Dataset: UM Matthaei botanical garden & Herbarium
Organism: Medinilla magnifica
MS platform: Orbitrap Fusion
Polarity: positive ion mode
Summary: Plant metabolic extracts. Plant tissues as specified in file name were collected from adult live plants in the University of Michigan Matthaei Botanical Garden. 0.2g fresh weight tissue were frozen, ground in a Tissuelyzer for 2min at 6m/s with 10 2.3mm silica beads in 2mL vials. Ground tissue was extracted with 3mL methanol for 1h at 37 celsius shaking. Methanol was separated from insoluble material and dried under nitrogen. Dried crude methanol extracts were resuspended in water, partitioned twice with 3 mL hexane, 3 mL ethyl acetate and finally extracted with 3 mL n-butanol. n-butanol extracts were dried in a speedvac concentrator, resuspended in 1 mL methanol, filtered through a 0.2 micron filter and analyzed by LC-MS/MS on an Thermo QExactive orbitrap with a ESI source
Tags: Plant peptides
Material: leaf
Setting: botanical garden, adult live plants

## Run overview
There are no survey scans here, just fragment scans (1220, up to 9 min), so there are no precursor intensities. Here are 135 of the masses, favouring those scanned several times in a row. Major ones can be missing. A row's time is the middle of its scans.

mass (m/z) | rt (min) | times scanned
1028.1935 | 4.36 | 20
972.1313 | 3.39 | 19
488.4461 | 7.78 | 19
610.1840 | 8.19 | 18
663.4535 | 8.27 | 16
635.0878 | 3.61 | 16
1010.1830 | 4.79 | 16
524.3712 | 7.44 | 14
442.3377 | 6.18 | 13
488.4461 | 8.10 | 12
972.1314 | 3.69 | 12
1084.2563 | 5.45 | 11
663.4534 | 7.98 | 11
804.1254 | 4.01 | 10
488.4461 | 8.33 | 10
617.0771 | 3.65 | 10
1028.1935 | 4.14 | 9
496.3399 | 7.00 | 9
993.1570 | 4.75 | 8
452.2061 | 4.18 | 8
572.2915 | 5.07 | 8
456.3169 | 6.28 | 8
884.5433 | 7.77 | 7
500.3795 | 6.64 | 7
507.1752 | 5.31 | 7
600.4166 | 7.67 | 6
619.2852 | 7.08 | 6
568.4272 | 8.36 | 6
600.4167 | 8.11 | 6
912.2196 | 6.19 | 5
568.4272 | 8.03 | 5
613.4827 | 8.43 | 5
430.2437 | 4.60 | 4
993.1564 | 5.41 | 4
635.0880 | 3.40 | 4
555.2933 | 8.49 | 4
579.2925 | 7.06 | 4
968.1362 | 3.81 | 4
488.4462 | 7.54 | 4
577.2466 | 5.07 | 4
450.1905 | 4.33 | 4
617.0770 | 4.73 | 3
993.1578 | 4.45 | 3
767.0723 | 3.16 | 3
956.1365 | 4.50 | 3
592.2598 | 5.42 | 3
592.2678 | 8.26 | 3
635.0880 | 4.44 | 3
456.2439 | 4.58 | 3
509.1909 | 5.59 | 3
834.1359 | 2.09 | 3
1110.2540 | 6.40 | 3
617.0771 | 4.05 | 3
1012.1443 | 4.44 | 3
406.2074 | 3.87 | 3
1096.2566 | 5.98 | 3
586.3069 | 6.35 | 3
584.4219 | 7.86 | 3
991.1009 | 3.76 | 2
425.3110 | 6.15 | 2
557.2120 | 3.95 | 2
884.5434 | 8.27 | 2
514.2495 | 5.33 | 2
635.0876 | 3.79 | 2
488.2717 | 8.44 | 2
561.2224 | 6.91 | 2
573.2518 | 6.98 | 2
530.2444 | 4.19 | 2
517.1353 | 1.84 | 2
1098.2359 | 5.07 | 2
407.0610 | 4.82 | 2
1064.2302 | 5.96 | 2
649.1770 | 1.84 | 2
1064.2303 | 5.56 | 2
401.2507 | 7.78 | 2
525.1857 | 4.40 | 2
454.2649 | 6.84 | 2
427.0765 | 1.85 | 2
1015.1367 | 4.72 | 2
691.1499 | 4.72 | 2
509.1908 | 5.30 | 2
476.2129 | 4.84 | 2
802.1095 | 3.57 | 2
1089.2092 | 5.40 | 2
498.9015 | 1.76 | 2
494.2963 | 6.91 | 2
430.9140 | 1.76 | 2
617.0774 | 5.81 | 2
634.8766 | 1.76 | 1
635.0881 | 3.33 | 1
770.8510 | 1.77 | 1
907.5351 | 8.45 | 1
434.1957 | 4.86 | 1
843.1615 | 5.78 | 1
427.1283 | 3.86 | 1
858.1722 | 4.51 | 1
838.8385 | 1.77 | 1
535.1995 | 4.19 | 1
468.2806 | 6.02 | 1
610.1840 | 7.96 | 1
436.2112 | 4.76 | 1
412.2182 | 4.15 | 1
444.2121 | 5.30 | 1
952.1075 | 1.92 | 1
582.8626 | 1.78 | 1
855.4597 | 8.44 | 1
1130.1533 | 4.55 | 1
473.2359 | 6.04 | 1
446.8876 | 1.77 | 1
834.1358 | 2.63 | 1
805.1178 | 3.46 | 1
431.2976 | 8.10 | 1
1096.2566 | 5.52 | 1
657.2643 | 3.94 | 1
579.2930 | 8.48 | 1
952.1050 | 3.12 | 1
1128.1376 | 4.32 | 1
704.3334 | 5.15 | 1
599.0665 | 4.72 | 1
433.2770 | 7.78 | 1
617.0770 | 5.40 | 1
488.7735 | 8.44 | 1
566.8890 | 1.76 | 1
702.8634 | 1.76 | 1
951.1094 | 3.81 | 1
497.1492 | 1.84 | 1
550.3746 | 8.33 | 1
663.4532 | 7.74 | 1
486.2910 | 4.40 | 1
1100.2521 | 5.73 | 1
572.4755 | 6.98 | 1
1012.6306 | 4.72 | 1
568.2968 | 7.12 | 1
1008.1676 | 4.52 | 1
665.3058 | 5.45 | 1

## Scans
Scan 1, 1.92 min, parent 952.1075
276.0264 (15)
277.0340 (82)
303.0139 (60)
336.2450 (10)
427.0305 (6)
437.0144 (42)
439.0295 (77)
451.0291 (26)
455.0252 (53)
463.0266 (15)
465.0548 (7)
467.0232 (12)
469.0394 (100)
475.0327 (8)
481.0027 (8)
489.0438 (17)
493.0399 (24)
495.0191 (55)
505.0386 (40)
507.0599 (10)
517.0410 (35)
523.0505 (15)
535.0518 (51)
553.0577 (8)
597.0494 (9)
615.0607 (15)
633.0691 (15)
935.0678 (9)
Tentatively Castalagin, O=C1OCC2OC(=O)c3cc(O)c(O)c(O)c3-c3c(O)c(O)c(O)c4c3C(=O)OC(C2OC(=O)c2cc(O)c(O)c(O)c2-c2c1cc(O)c(O)c2O)C1OC(=O)c2c-4c(O)c(O)c(O)c2C1O or a related isomer (C41H26O26, [M+NH4]+).
Chance of each structure for C41H26O26 [M+NH4]+:
- Castalagin, O=C1OCC2OC(=O)c3cc(O)c(O)c(O)c3-c3c(O)c(O)c(O)c4c3C(=O)OC(C2OC(=O)c2cc(O)c(O)c(O)c2-c2c1cc(O)c(O)c2O)C1OC(=O)c2c-4c(O)c(O)c(O)c2C1O: 38%
- O=C1OCC2OC(=O)c3cc(O)c(O)c(O)c3-c3c(O)c(O)c(O)c4c3C(=O)OC(C2OC(=O)c2cc(O)c(O)c(O)c2-c2cc1c(O)c(O)c2O)C1OC(=O)c2c-4c(O)c(O)c(O)c2C1O: 4%
- O=C1OC2C(COC(=O)c3cc(O)c(O)c(O)c3-c3cc1c(O)c(O)c3O)OC(=O)c1cc(O)c(O)c(O)c1-c1c(O)c(O)c(O)c3c1C(=O)OC2C1OC(=O)c2c-3c(O)c(O)c(O)c2C1O: 4%
- not listed: 54%
Fragment ions:
- 615.0607 C27H19O17+
- 597.0494 C27H17O16+
- 535.0518 C26H15O13+
- 505.0386 C25H13O12+
- 493.0399 C24H13O12+
- 489.0438 C25H13O11+
- 469.0394 C22H13O12+
- 455.0252 C21H11O12+
- 439.0295 C21H11O11+
- 427.0305 C20H11O11+
- 277.0340 C13H9O7+
- 276.0264 C13H8O7+•

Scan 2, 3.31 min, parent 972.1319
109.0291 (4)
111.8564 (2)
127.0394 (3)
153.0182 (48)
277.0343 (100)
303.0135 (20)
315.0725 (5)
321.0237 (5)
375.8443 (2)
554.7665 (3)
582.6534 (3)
Tentatively O=C(O)c1cc(O)c(Oc2c(C(=O)OC3C(O)OC4COC(=O)c5cc(O)c(O)c(O)c5-c5c(cc(O)c(O)c5O)C(=O)OC4C3OC(=O)c3cc(O)c(O)c(O)c3)cc(O)c(O)c2O)c(O)c1 or a related isomer (C41H30O27, [M+NH4]+).
Fragment ions:
- 321.0237 C14H9O9+
- 315.0725 C13H15O9+
- 277.0343 C13H9O7+
- 153.0182 C7H5O4+
- 109.0291 C6H5O2+

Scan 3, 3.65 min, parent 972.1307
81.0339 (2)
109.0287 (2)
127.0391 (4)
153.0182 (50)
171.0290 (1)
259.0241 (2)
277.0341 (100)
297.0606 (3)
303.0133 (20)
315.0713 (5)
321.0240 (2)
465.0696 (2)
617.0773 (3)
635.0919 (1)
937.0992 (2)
Tentatively O=C(O)c1cc(O)c(Oc2c(C(=O)OC3C(O)OC4COC(=O)c5cc(O)c(O)c(O)c5-c5c(cc(O)c(O)c5O)C(=O)OC4C3OC(=O)c3cc(O)c(O)c(O)c3)cc(O)c(O)c2O)c(O)c1 or a related isomer (C41H30O27, [M+NH4]+).
Fragment ions:
- 315.0713 C13H15O9+
- 277.0341 C13H9O7+
- 153.0182 C7H5O4+

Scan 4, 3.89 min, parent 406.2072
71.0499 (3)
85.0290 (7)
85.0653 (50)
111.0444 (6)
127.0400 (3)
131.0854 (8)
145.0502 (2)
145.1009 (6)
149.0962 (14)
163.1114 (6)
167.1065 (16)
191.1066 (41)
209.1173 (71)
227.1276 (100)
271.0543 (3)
C18H28O9, seen as [M+NH4]+. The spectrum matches 12:4+3O fatty acyl hexoside, O=C(O)CC1CCC(=O)C1CC=CCCOC1OC(CO)C(O)C(O)C1O (MSI level 2). No standard was run, so an isomer is possible.
Fragment ions:
- 227.1276 C12H19O4+
- 209.1173 C12H17O3+
- 191.1066 C12H15O2+
- 167.1065 C10H15O2+
- 163.1114 C11H15O+
- 149.0962 C10H13O+
- 145.1009 C11H13+
- 145.0502 C6H9O4+
- 131.0854 C10H11+
- 127.0400 C6H7O3+
- 111.0444 C6H7O2+
- 85.0653 C5H9O+
- 85.0290 C4H5O2+
- 71.0499 C4H7O+

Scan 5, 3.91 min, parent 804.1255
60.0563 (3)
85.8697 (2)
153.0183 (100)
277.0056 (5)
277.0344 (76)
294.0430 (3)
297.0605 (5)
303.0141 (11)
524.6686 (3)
Tentatively O=C(OC1OC2COC(=O)c3cc(O)c(O)c(O)c3-c3c(cc(O)c(O)c3O)C(=O)OC(C2O)C1OC(=O)c1cc(O)c(O)c(O)c1)c1cc(O)c(O)c(O)c1 or a related isomer (C34H26O22, [M+NH4]+).
Fragment ions:
- 297.0605 C13H13O8+
- 277.0344 C13H9O7+
- 153.0183 C7H5O4+

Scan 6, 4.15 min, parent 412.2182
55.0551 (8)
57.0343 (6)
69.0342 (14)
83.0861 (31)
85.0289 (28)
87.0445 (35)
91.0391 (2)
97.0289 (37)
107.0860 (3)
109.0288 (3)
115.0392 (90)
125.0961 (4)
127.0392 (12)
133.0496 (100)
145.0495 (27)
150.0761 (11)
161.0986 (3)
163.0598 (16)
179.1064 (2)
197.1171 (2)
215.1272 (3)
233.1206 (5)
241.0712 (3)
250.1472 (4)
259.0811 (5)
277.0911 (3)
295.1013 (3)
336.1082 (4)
Tentatively CC(C)=CCCOC1OC(COC2OCC(O)(CO)C2O)C(O)C(O)C1O or a related isomer (C17H30O10, [M+NH4]+).
Fragment ions:
- 163.0598 C6H11O5+
- 150.0761 C5H12NO4+
- 145.0495 C6H9O4+
- 133.0496 C5H9O4+
- 127.0392 C6H7O3+
- 115.0392 C5H7O3+
- 97.0289 C5H5O2+
- 87.0445 C4H7O2+
- 85.0289 C4H5O2+
- 83.0861 C6H11+
- 69.0342 C4H5O+
- 57.0343 C3H5O+
- 55.0551 C4H7+

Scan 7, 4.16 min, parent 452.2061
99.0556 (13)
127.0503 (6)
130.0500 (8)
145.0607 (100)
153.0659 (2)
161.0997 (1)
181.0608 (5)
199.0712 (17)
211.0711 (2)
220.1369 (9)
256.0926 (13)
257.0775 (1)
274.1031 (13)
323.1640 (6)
Ion C18H34N3O8S+, likely [M+H]+ of C18H33N3O8S; structure open.
Chance of each structure for C18H33N3O8S [M+H]+:
- CCCCCCCCS(=O)(=O)CC(NC(=O)CCC(N)C(=O)O)C(=O)NCC(=O)O (in silico): 16%
- not listed: 84%
Fragment ions:
- 323.1640 C13H27N2O5S+
- 274.1031 C10H16N3O6+
- 256.0926 C10H14N3O5+
- 220.1369 C10H22NO2S+
- 199.0712 C8H11N2O4+
- 181.0608 C8H9N2O3+
- 145.0607 C5H9N2O3+
- 130.0500 C5H8NO3+
- 127.0503 C5H7N2O2+
- 99.0556 C4H7N2O+

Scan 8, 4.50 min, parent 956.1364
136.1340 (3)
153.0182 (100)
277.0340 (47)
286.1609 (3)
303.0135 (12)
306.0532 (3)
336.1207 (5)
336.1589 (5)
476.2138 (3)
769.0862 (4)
Tentatively Tellimagrandin II, O=C(OC1OC2COC(=O)c3cc(O)c(O)c(O)c3-c3c(cc(O)c(O)c3O)C(=O)OC2C(OC(=O)c2cc(O)c(O)c(O)c2)C1OC(=O)c1cc(O)c(O)c(O)c1)c1cc(O)c(O)c(O)c1 or a related isomer (C41H30O26, [M+NH4]+).
Chance of each structure for C41H30O26 [M+NH4]+:
- Tellimagrandin II, O=C(OC1OC2COC(=O)c3cc(O)c(O)c(O)c3-c3c(cc(O)c(O)c3O)C(=O)OC2C(OC(=O)c2cc(O)c(O)c(O)c2)C1OC(=O)c1cc(O)c(O)c(O)c1)c1cc(O)c(O)c(O)c1: 33%
- Nupharin A, O=C(OCC1OC(OC(=O)c2cc(O)c(O)c(O)c2)C(OC(=O)c2cc(O)c(O)c(O)c2)C2OC(=O)c3cc(O)c(O)c(O)c3-c3c(cc(O)c(O)c3O)C(=O)OC12)c1cc(O)c(O)c(O)c1: 17%
- Punicafolin, O=C(OC1OC2COC(=O)c3cc(O)c(O)c(O)c3-c3c(cc(O)c(O)c3O)C(=O)OC(C2OC(=O)c2cc(O)c(O)c(O)c2)C1OC(=O)c1cc(O)c(O)c(O)c1)c1cc(O)c(O)c(O)c1: 5%
- O=C1C(O)=CC2C(=O)OC3C(OC(=O)c4cc(O)c(O)c(O)c4)OC(COC(=O)c4cc(O)c(O)c(O)c4)C(OC(=O)c4cc(O)c(O)c(O)c4C2=C1O)C3OC(=O)c1cc(O)c(O)c(O)c1: 4%
- not listed: 41%
Fragment ions:
- 336.1589 C21H22NO3+
- 277.0340 C13H9O7+
- 153.0182 C7H5O4+

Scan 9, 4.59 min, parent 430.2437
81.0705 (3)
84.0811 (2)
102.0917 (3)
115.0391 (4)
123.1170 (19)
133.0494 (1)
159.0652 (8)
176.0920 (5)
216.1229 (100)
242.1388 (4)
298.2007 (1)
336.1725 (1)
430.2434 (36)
Likely COC(=O)CCC(=O)OCCN1C(C)(C)CC(OC(=O)CCC(=O)OC)CC1(C)C (C21H35NO8, [M+H]+). Class: Carboxylic acids and derivatives.
Chance of each structure for C21H35NO8 [M+H]+:
- COC(=O)CCC(=O)OCCN1C(C)(C)CC(OC(=O)CCC(=O)OC)CC1(C)C: 77%
- not listed: 23%
Fragment ions:
- 430.2434 C21H36NO8+ precursor
- 216.1229 C10H18NO4+
- 176.0920 C7H14NO4+
- 159.0652 C7H11O4+
- 123.1170 C9H15+
- 115.0391 C5H7O3+

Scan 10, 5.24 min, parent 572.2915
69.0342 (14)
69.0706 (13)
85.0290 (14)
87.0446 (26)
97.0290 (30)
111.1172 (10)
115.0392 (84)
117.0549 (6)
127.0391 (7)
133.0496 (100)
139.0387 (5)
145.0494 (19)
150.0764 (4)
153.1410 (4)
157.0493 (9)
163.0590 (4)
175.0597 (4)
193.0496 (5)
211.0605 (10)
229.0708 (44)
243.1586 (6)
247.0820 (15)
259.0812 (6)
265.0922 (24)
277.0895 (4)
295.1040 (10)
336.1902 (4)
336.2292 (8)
Ion C24H46NO14+, likely [M+NH4]+ of C24H42O14; structure open.
Fragment ions:
- 295.1040 C11H19O9+
- 265.0922 C10H17O8+
- 259.0812 C11H15O7+
- 247.0820 C10H15O7+
- 243.1586 C13H23O4+
- 229.0708 C10H13O6+
- 211.0605 C10H11O5+
- 193.0496 C10H9O4+
- 175.0597 C7H11O5+
- 157.0493 C7H9O4+
- 150.0764 C5H12NO4+
- 145.0494 C6H9O4+
- 139.0387 C7H7O3+
- 133.0496 C5H9O4+
- 127.0391 C6H7O3+
- 117.0549 C5H9O3+
- 115.0392 C5H7O3+
- 111.1172 C8H15+
- 97.0290 C5H5O2+
- 87.0446 C4H7O2+
- 85.0290 C4H5O2+
- 69.0706 C5H9+
- 69.0342 C4H5O+

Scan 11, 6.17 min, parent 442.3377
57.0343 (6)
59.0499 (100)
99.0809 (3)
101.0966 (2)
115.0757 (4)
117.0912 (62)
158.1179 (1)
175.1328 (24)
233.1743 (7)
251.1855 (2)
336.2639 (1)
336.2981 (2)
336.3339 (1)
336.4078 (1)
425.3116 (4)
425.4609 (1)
Likely PPG (7), CC(O)COC(C)COC(C)COC(C)COC(C)COC(C)COC(C)CO (C21H44O8, [M+NH4]+).
Chance of each structure for C21H44O8 [M+NH4]+:
- PPG (7), CC(O)COC(C)COC(C)COC(C)COC(C)COC(C)COC(C)CO: 86%
- CC(O)COCC(C)OCC(C)OCC(C)OCC(C)OCC(C)OCC(C)O: 3%
- not listed: 11%
Fragment ions:
- 233.1743 C12H25O4+
- 175.1328 C9H19O3+
- 117.0912 C6H13O2+
- 115.0757 C6H11O2+
- 59.0499 C3H7O+
- 57.0343 C3H5O+

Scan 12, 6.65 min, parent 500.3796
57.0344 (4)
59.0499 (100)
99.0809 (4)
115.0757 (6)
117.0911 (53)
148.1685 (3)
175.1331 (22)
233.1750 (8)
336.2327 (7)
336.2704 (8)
Likely PPG (8), CC(O)COC(C)COC(C)COC(C)COC(C)COC(C)COC(C)COC(C)CO (C24H50O9, [M+NH4]+).
Chance of each structure for C24H50O9 [M+NH4]+:
- PPG (8), CC(O)COC(C)COC(C)COC(C)COC(C)COC(C)COC(C)COC(C)CO: 72%
- CC(O)COC(C)COC(C)COC(C)COCC(C)OCC(C)OCC(C)OCC(C)O: 6%
- not listed: 22%
Fragment ions:
- 233.1750 C12H25O4+
- 175.1331 C9H19O3+
- 117.0911 C6H13O2+
- 115.0757 C6H11O2+
- 99.0809 C6H11O+
- 59.0499 C3H7O+
- 57.0344 C3H5O+

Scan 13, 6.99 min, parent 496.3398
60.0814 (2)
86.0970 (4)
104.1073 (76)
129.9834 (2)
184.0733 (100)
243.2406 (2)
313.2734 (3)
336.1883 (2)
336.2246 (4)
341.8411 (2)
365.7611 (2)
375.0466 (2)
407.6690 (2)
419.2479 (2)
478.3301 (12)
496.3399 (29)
lysophosphatidylcholine; LPC 16:0; C24H50NO7P; [M+H]+.
Fragment ions:
- 496.3399 C24H51NO7P+ precursor
- 478.3301 C24H49NO6P+ loss of H2O
- 184.0733 C5H15NO4P+
- 104.1073 C5H14NO+
- 86.0970 C5H12N+

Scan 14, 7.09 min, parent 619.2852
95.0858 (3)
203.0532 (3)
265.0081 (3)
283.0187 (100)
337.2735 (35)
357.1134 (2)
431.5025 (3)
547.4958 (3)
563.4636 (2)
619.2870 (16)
Likely the lipid LPI 18:2 (C27H49O12P, [M+Na]+).
Fragment ions:
- 619.2870 C27H49NaO12P+ precursor
- 337.2735 C21H37O3+
- 283.0187 C6H13NaO9P+

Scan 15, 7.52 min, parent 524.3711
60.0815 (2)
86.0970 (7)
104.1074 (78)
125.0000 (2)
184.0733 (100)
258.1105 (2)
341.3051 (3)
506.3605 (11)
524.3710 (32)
Fragments are those of a lysophosphatidylcholine. Mass fits LPC 18:0, C26H54NO7P, as [M+H]+. The spectrum gives chain length, not branching or attachment site.
Fragment ions:
- 524.3710 C26H55NO7P+ precursor
- 506.3605 C26H53NO6P+ loss of H2O
- 184.0733 C5H15NO4P+
- 104.1074 C5H14NO+
- 86.0970 C5H12N+

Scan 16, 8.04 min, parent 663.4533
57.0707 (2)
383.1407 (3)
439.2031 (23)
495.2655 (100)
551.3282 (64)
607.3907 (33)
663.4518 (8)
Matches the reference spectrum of Tris(2,4-di-tert-butylphenyl)phosphate. Formula C42H63O4P, ion [M+H]+, structure CC(C)(C)c1cc(C(C)(C)C)ccc1OP(=O)(Oc1ccc(C(C)(C)C)cc1C(C)(C)C)Oc1ccc(C(C)(C)C)cc1C(C)(C)C.
Fragment ions:
- 663.4518 C42H64O4P+ precursor
- 607.3907 C38H56O4P+ loss of C4H8
- 551.3282 C34H48O4P+
- 495.2655 C30H40O4P+
- 439.2031 C26H32O4P+
- 383.1407 C22H24O4P+

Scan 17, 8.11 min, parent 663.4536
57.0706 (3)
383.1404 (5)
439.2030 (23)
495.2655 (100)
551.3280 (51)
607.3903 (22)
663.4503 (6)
[M+H]+, C42H63O4P, CC(C)(C)c1ccc(OP(=O)(Oc2ccc(C(C)(C)C)cc2C(C)(C)C)Oc2ccc(C(C)(C)C)cc2C(C)(C)C)c(C(C)(C)C)c1, Tris(2,4-di-tert-butylphenyl)phosphate [level 2].
Fragment ions:
- 663.4503 C42H64O4P+ precursor
- 607.3903 C38H56O4P+ loss of C4H8
- 551.3280 C34H48O4P+
- 495.2655 C30H40O4P+
- 439.2030 C26H32O4P+
- 383.1404 C22H24O4P+

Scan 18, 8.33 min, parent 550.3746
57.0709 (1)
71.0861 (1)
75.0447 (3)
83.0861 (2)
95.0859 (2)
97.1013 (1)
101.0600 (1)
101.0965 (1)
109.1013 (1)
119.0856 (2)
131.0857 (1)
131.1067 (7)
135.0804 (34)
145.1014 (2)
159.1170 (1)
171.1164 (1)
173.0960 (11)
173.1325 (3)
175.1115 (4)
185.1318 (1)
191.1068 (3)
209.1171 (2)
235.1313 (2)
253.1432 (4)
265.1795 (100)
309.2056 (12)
[M+NH4]+ of C31H48O7; best candidate, uncertain: CCCCOCCOCC(O)COc1ccc(C(C)(C)c2ccc(OCC(O)COCCCC)cc2)cc1.
Chance of each structure for C31H48O7 [M+NH4]+:
- CCCCOCCOCC(O)COc1ccc(C(C)(C)c2ccc(OCC(O)COCCCC)cc2)cc1: 65%
- CC(C)COCCOCC(O)COc1ccc(C(C)(C)c2ccc(OCC(O)COCC(C)C)cc2)cc1 (in silico): 3%
- not listed: 32%
Fragment ions:
- 309.2056 C18H29O4+
- 265.1795 C16H25O3+
- 173.0960 C12H13O+
- 135.0804 C9H11O+
- 131.1067 C7H15O2+

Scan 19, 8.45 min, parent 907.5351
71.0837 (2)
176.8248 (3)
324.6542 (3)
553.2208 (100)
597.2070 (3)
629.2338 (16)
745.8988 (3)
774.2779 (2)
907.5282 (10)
Tentatively Pheophytin-b, C=Cc1c(C)c2cc3nc(c4c5[nH]c(cc6nc(cc1[nH]2)C(C=O)=C6CC)c(C)c5C(=O)C4C(=O)OC)C(CCC(=O)OCC=C(C)CCCC(C)CCCC(C)CCCC(C)C)C3C or a related isomer (C55H72N4O6, [M+Na]+). Class: Tetrapyrroles and derivatives. Another ion of the same compound would help confirm this.
Fragment ions:
- 907.5282 C55H72N4NaO6+ precursor
- 553.2208 C33H30N4NaO3+

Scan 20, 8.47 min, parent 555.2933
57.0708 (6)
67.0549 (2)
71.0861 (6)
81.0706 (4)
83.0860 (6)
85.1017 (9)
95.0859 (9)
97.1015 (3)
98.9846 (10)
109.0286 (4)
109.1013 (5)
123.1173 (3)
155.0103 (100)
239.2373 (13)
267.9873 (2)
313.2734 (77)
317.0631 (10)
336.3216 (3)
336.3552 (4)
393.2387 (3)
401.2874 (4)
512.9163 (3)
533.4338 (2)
Lipid LPI 16:0 (C25H49O12P, [M+H-H2O]+); chains and positions are not fixed.
Fragment ions:
- 317.0631 C9H18O10P+
- 313.2734 C19H37O3+
- 239.2373 C16H31O+
- 155.0103 C3H8O5P+
- 109.1013 C8H13+
- 109.0286 C6H5O2+
- 98.9846 H4O4P+
- 95.0859 C7H11+
- 85.1017 C6H13+
- 83.0860 C6H11+
- 81.0706 C6H9+
- 71.0861 C5H11+
- 57.0708 C4H9+

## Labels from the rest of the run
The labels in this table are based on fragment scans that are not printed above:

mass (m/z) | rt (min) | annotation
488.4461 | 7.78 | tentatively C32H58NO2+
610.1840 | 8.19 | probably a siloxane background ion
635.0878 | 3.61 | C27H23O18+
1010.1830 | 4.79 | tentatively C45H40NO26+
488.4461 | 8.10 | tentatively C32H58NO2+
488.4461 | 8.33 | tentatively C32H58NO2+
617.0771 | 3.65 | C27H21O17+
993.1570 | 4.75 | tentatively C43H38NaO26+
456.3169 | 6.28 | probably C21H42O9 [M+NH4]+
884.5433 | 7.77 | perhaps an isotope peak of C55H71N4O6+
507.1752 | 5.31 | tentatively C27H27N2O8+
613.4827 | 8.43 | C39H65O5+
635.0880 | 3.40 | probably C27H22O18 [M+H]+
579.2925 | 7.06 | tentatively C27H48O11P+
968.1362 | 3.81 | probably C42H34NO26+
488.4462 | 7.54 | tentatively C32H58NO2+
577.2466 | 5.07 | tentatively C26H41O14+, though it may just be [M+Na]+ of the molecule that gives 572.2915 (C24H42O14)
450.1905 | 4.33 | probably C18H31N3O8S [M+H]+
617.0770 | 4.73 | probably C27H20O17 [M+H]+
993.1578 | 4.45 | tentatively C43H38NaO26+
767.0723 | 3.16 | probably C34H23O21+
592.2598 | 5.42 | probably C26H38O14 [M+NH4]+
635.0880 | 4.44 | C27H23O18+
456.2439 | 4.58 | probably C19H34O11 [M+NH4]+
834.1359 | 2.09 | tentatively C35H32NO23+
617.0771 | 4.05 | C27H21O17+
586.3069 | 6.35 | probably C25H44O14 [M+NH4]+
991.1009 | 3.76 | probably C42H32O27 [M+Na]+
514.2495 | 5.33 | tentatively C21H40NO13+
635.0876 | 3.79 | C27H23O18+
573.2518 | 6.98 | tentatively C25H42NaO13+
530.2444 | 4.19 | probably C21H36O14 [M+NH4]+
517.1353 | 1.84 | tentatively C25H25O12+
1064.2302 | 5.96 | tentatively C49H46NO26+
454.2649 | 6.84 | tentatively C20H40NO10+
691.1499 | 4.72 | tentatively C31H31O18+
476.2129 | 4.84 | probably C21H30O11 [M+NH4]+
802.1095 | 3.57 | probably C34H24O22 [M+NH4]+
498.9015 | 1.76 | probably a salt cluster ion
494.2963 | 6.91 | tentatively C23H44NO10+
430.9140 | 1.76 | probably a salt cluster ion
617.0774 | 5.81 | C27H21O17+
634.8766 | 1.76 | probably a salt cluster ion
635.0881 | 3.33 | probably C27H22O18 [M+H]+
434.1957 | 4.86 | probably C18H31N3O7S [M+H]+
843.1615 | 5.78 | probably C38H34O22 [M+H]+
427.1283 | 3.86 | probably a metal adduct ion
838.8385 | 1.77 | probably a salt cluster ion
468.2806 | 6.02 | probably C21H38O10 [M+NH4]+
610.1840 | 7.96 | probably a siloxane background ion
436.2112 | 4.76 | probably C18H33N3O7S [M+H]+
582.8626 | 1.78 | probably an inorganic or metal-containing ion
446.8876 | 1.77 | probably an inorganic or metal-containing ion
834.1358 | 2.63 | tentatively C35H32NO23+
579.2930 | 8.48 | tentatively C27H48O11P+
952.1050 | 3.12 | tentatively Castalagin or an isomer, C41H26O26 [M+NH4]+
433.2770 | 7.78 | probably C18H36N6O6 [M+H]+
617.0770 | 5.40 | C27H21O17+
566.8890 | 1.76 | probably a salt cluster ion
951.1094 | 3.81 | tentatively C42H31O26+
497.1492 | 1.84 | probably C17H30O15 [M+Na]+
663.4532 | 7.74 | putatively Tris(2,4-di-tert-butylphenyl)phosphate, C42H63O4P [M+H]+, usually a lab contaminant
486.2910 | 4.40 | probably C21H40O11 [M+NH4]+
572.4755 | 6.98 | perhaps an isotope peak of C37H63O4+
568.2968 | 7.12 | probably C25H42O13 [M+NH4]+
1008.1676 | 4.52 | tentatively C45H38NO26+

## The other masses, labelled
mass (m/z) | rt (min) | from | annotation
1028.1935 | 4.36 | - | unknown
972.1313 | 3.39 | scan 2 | tentatively O=C(O)c1cc(O)c(Oc2c(C(=O)OC3C(O)OC4COC(=O)c5cc(O)c(O)c(O)c5-c5c(cc(O)c(O)c5O)C(=O)OC4C3OC(=O)c3cc(O)c(O)c(O)c3)cc(O)c(O)c2O)c(O)c1 or an isomer, C41H30O27 [M+NH4]+
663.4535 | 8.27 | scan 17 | putatively Tris(2,4-di-tert-butylphenyl)phosphate, C42H63O4P [M+H]+, usually a lab contaminant
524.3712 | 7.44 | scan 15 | LPC 18:0, C26H54NO7P [M+H]+
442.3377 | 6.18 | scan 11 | likely PPG (7), C21H44O8 [M+NH4]+, usually a lab contaminant
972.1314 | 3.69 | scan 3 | tentatively O=C(O)c1cc(O)c(Oc2c(C(=O)OC3C(O)OC4COC(=O)c5cc(O)c(O)c(O)c5-c5c(cc(O)c(O)c5O)C(=O)OC4C3OC(=O)c3cc(O)c(O)c(O)c3)cc(O)c(O)c2O)c(O)c1 or an isomer, C41H30O27 [M+NH4]+
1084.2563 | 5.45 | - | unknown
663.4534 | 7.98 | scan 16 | putatively Tris(2,4-di-tert-butylphenyl)phosphate, C42H63O4P [M+H]+, usually a lab contaminant
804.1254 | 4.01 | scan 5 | tentatively O=C(OC1OC2COC(=O)c3cc(O)c(O)c(O)c3-c3c(cc(O)c(O)c3O)C(=O)OC(C2O)C1OC(=O)c1cc(O)c(O)c(O)c1)c1cc(O)c(O)c(O)c1 or an isomer, C34H26O22 [M+NH4]+
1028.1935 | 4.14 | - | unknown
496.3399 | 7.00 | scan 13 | LPC 16:0, C24H50NO7P [M+H]+
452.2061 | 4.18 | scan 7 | probably C18H33N3O8S [M+H]+
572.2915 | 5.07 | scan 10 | probably C24H42O14 [M+NH4]+
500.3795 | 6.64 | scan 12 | likely PPG (8), C24H50O9 [M+NH4]+, usually a lab contaminant
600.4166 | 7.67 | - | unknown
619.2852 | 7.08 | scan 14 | likely LPI 18:2, C27H49O12P [M+Na]+
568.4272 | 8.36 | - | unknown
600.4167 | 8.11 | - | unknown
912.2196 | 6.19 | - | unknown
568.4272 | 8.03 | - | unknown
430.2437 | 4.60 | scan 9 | likely COC(=O)CCC(=O)OCCN1C(C)(C)CC(OC(=O)CCC(=O)OC)CC1(C)C, C21H35NO8 [M+H]+, usually a lab contaminant
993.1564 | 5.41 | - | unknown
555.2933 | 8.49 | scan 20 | LPI 16:0, C25H49O12P [M+H-H2O]+
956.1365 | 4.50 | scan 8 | tentatively Tellimagrandin II or an isomer, C41H30O26 [M+NH4]+
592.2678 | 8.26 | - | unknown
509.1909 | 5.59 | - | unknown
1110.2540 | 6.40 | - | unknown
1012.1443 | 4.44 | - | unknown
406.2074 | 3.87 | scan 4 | putatively 12:4+3O fatty acyl hexoside or an isomer, C18H28O9 [M+NH4]+
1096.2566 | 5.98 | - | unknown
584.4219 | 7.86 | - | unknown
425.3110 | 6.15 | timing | probably [M+H]+ of the molecule that gives 442.3377 (likely PPG (7)), usually a lab contaminant
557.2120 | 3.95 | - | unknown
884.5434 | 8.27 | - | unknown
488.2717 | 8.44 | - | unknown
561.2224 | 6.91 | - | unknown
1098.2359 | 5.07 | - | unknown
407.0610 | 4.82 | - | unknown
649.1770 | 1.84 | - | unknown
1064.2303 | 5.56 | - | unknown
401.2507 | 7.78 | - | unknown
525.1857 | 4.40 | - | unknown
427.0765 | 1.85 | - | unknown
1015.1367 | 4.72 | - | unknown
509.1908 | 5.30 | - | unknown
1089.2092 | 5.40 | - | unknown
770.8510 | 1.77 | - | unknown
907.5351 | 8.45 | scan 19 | tentatively Pheophytin-b or an isomer, C55H72N4O6 [M+Na]+
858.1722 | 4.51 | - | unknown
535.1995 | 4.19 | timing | probably [M+Na]+ of the molecule that gives 530.2444 (C21H36O14)
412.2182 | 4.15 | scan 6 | tentatively CC(C)=CCCOC1OC(COC2OCC(O)(CO)C2O)C(O)C(O)C1O or an isomer, C17H30O10 [M+NH4]+
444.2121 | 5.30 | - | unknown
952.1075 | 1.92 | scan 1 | tentatively Castalagin or an isomer, C41H26O26 [M+NH4]+
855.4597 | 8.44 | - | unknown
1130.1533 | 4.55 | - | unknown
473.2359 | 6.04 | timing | probably [M+Na]+ of the molecule that gives 468.2806 (C21H38O10)
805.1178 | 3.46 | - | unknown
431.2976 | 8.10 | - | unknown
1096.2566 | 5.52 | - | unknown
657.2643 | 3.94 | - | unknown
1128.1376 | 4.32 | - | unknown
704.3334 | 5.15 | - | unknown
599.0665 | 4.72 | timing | probably [M+H-H2O]+ of the molecule that gives 617.0770 (C27H20O17)
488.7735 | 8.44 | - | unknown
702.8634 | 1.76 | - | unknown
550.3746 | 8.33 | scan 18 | tentatively CCCCOCCOCC(O)COc1ccc(C(C)(C)c2ccc(OCC(O)COCCCC)cc2)cc1, C31H48O7 [M+NH4]+, usually a lab contaminant
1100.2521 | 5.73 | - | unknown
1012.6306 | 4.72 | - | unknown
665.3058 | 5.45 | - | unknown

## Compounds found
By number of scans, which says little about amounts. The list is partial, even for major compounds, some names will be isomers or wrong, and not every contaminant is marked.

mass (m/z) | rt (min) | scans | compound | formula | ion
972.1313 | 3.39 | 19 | tentatively O=C(O)c1cc(O)c(Oc2c(C(=O)OC3C(O)OC4COC(=O)c5cc(O)c(O)c(O)c5-c5c(cc(O)c(O)c5O)C(=O)OC4C3OC(=O)c3cc(O)c(O)c(O)c3)cc(O)c(O)c2O)c(O)c1 or an isomer | C41H30O27 | [M+NH4]+
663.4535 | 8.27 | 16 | putatively Tris(2,4-di-tert-butylphenyl)phosphate, usually a lab contaminant | C42H63O4P | [M+H]+
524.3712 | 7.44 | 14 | LPC 18:0 | C26H54NO7P | [M+H]+
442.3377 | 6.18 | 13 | likely PPG (7), usually a lab contaminant | C21H44O8 | [M+NH4]+
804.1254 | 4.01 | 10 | tentatively O=C(OC1OC2COC(=O)c3cc(O)c(O)c(O)c3-c3c(cc(O)c(O)c3O)C(=O)OC(C2O)C1OC(=O)c1cc(O)c(O)c(O)c1)c1cc(O)c(O)c(O)c1 or an isomer | C34H26O22 | [M+NH4]+
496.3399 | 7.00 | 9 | LPC 16:0 | C24H50NO7P | [M+H]+
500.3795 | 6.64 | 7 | likely PPG (8), usually a lab contaminant | C24H50O9 | [M+NH4]+
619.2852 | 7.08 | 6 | likely LPI 18:2 | C27H49O12P | [M+Na]+
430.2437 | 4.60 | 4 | likely COC(=O)CCC(=O)OCCN1C(C)(C)CC(OC(=O)CCC(=O)OC)CC1(C)C, usually a lab contaminant | C21H35NO8 | [M+H]+
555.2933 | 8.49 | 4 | LPI 16:0 | C25H49O12P | [M+H-H2O]+
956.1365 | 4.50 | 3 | tentatively Tellimagrandin II or an isomer | C41H30O26 | [M+NH4]+
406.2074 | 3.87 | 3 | putatively 12:4+3O fatty acyl hexoside or an isomer | C18H28O9 | [M+NH4]+
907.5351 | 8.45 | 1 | tentatively Pheophytin-b or an isomer | C55H72N4O6 | [M+Na]+
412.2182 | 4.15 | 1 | tentatively CC(C)=CCCOC1OC(COC2OCC(O)(CO)C2O)C(O)C(O)C1O or an isomer | C17H30O10 | [M+NH4]+
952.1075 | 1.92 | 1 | tentatively Castalagin or an isomer | C41H26O26 | [M+NH4]+
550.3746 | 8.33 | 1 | tentatively CCCCOCCOCC(O)COc1ccc(C(C)(C)c2ccc(OCC(O)COCCCC)cc2)cc1, usually a lab contaminant | C31H48O7 | [M+NH4]+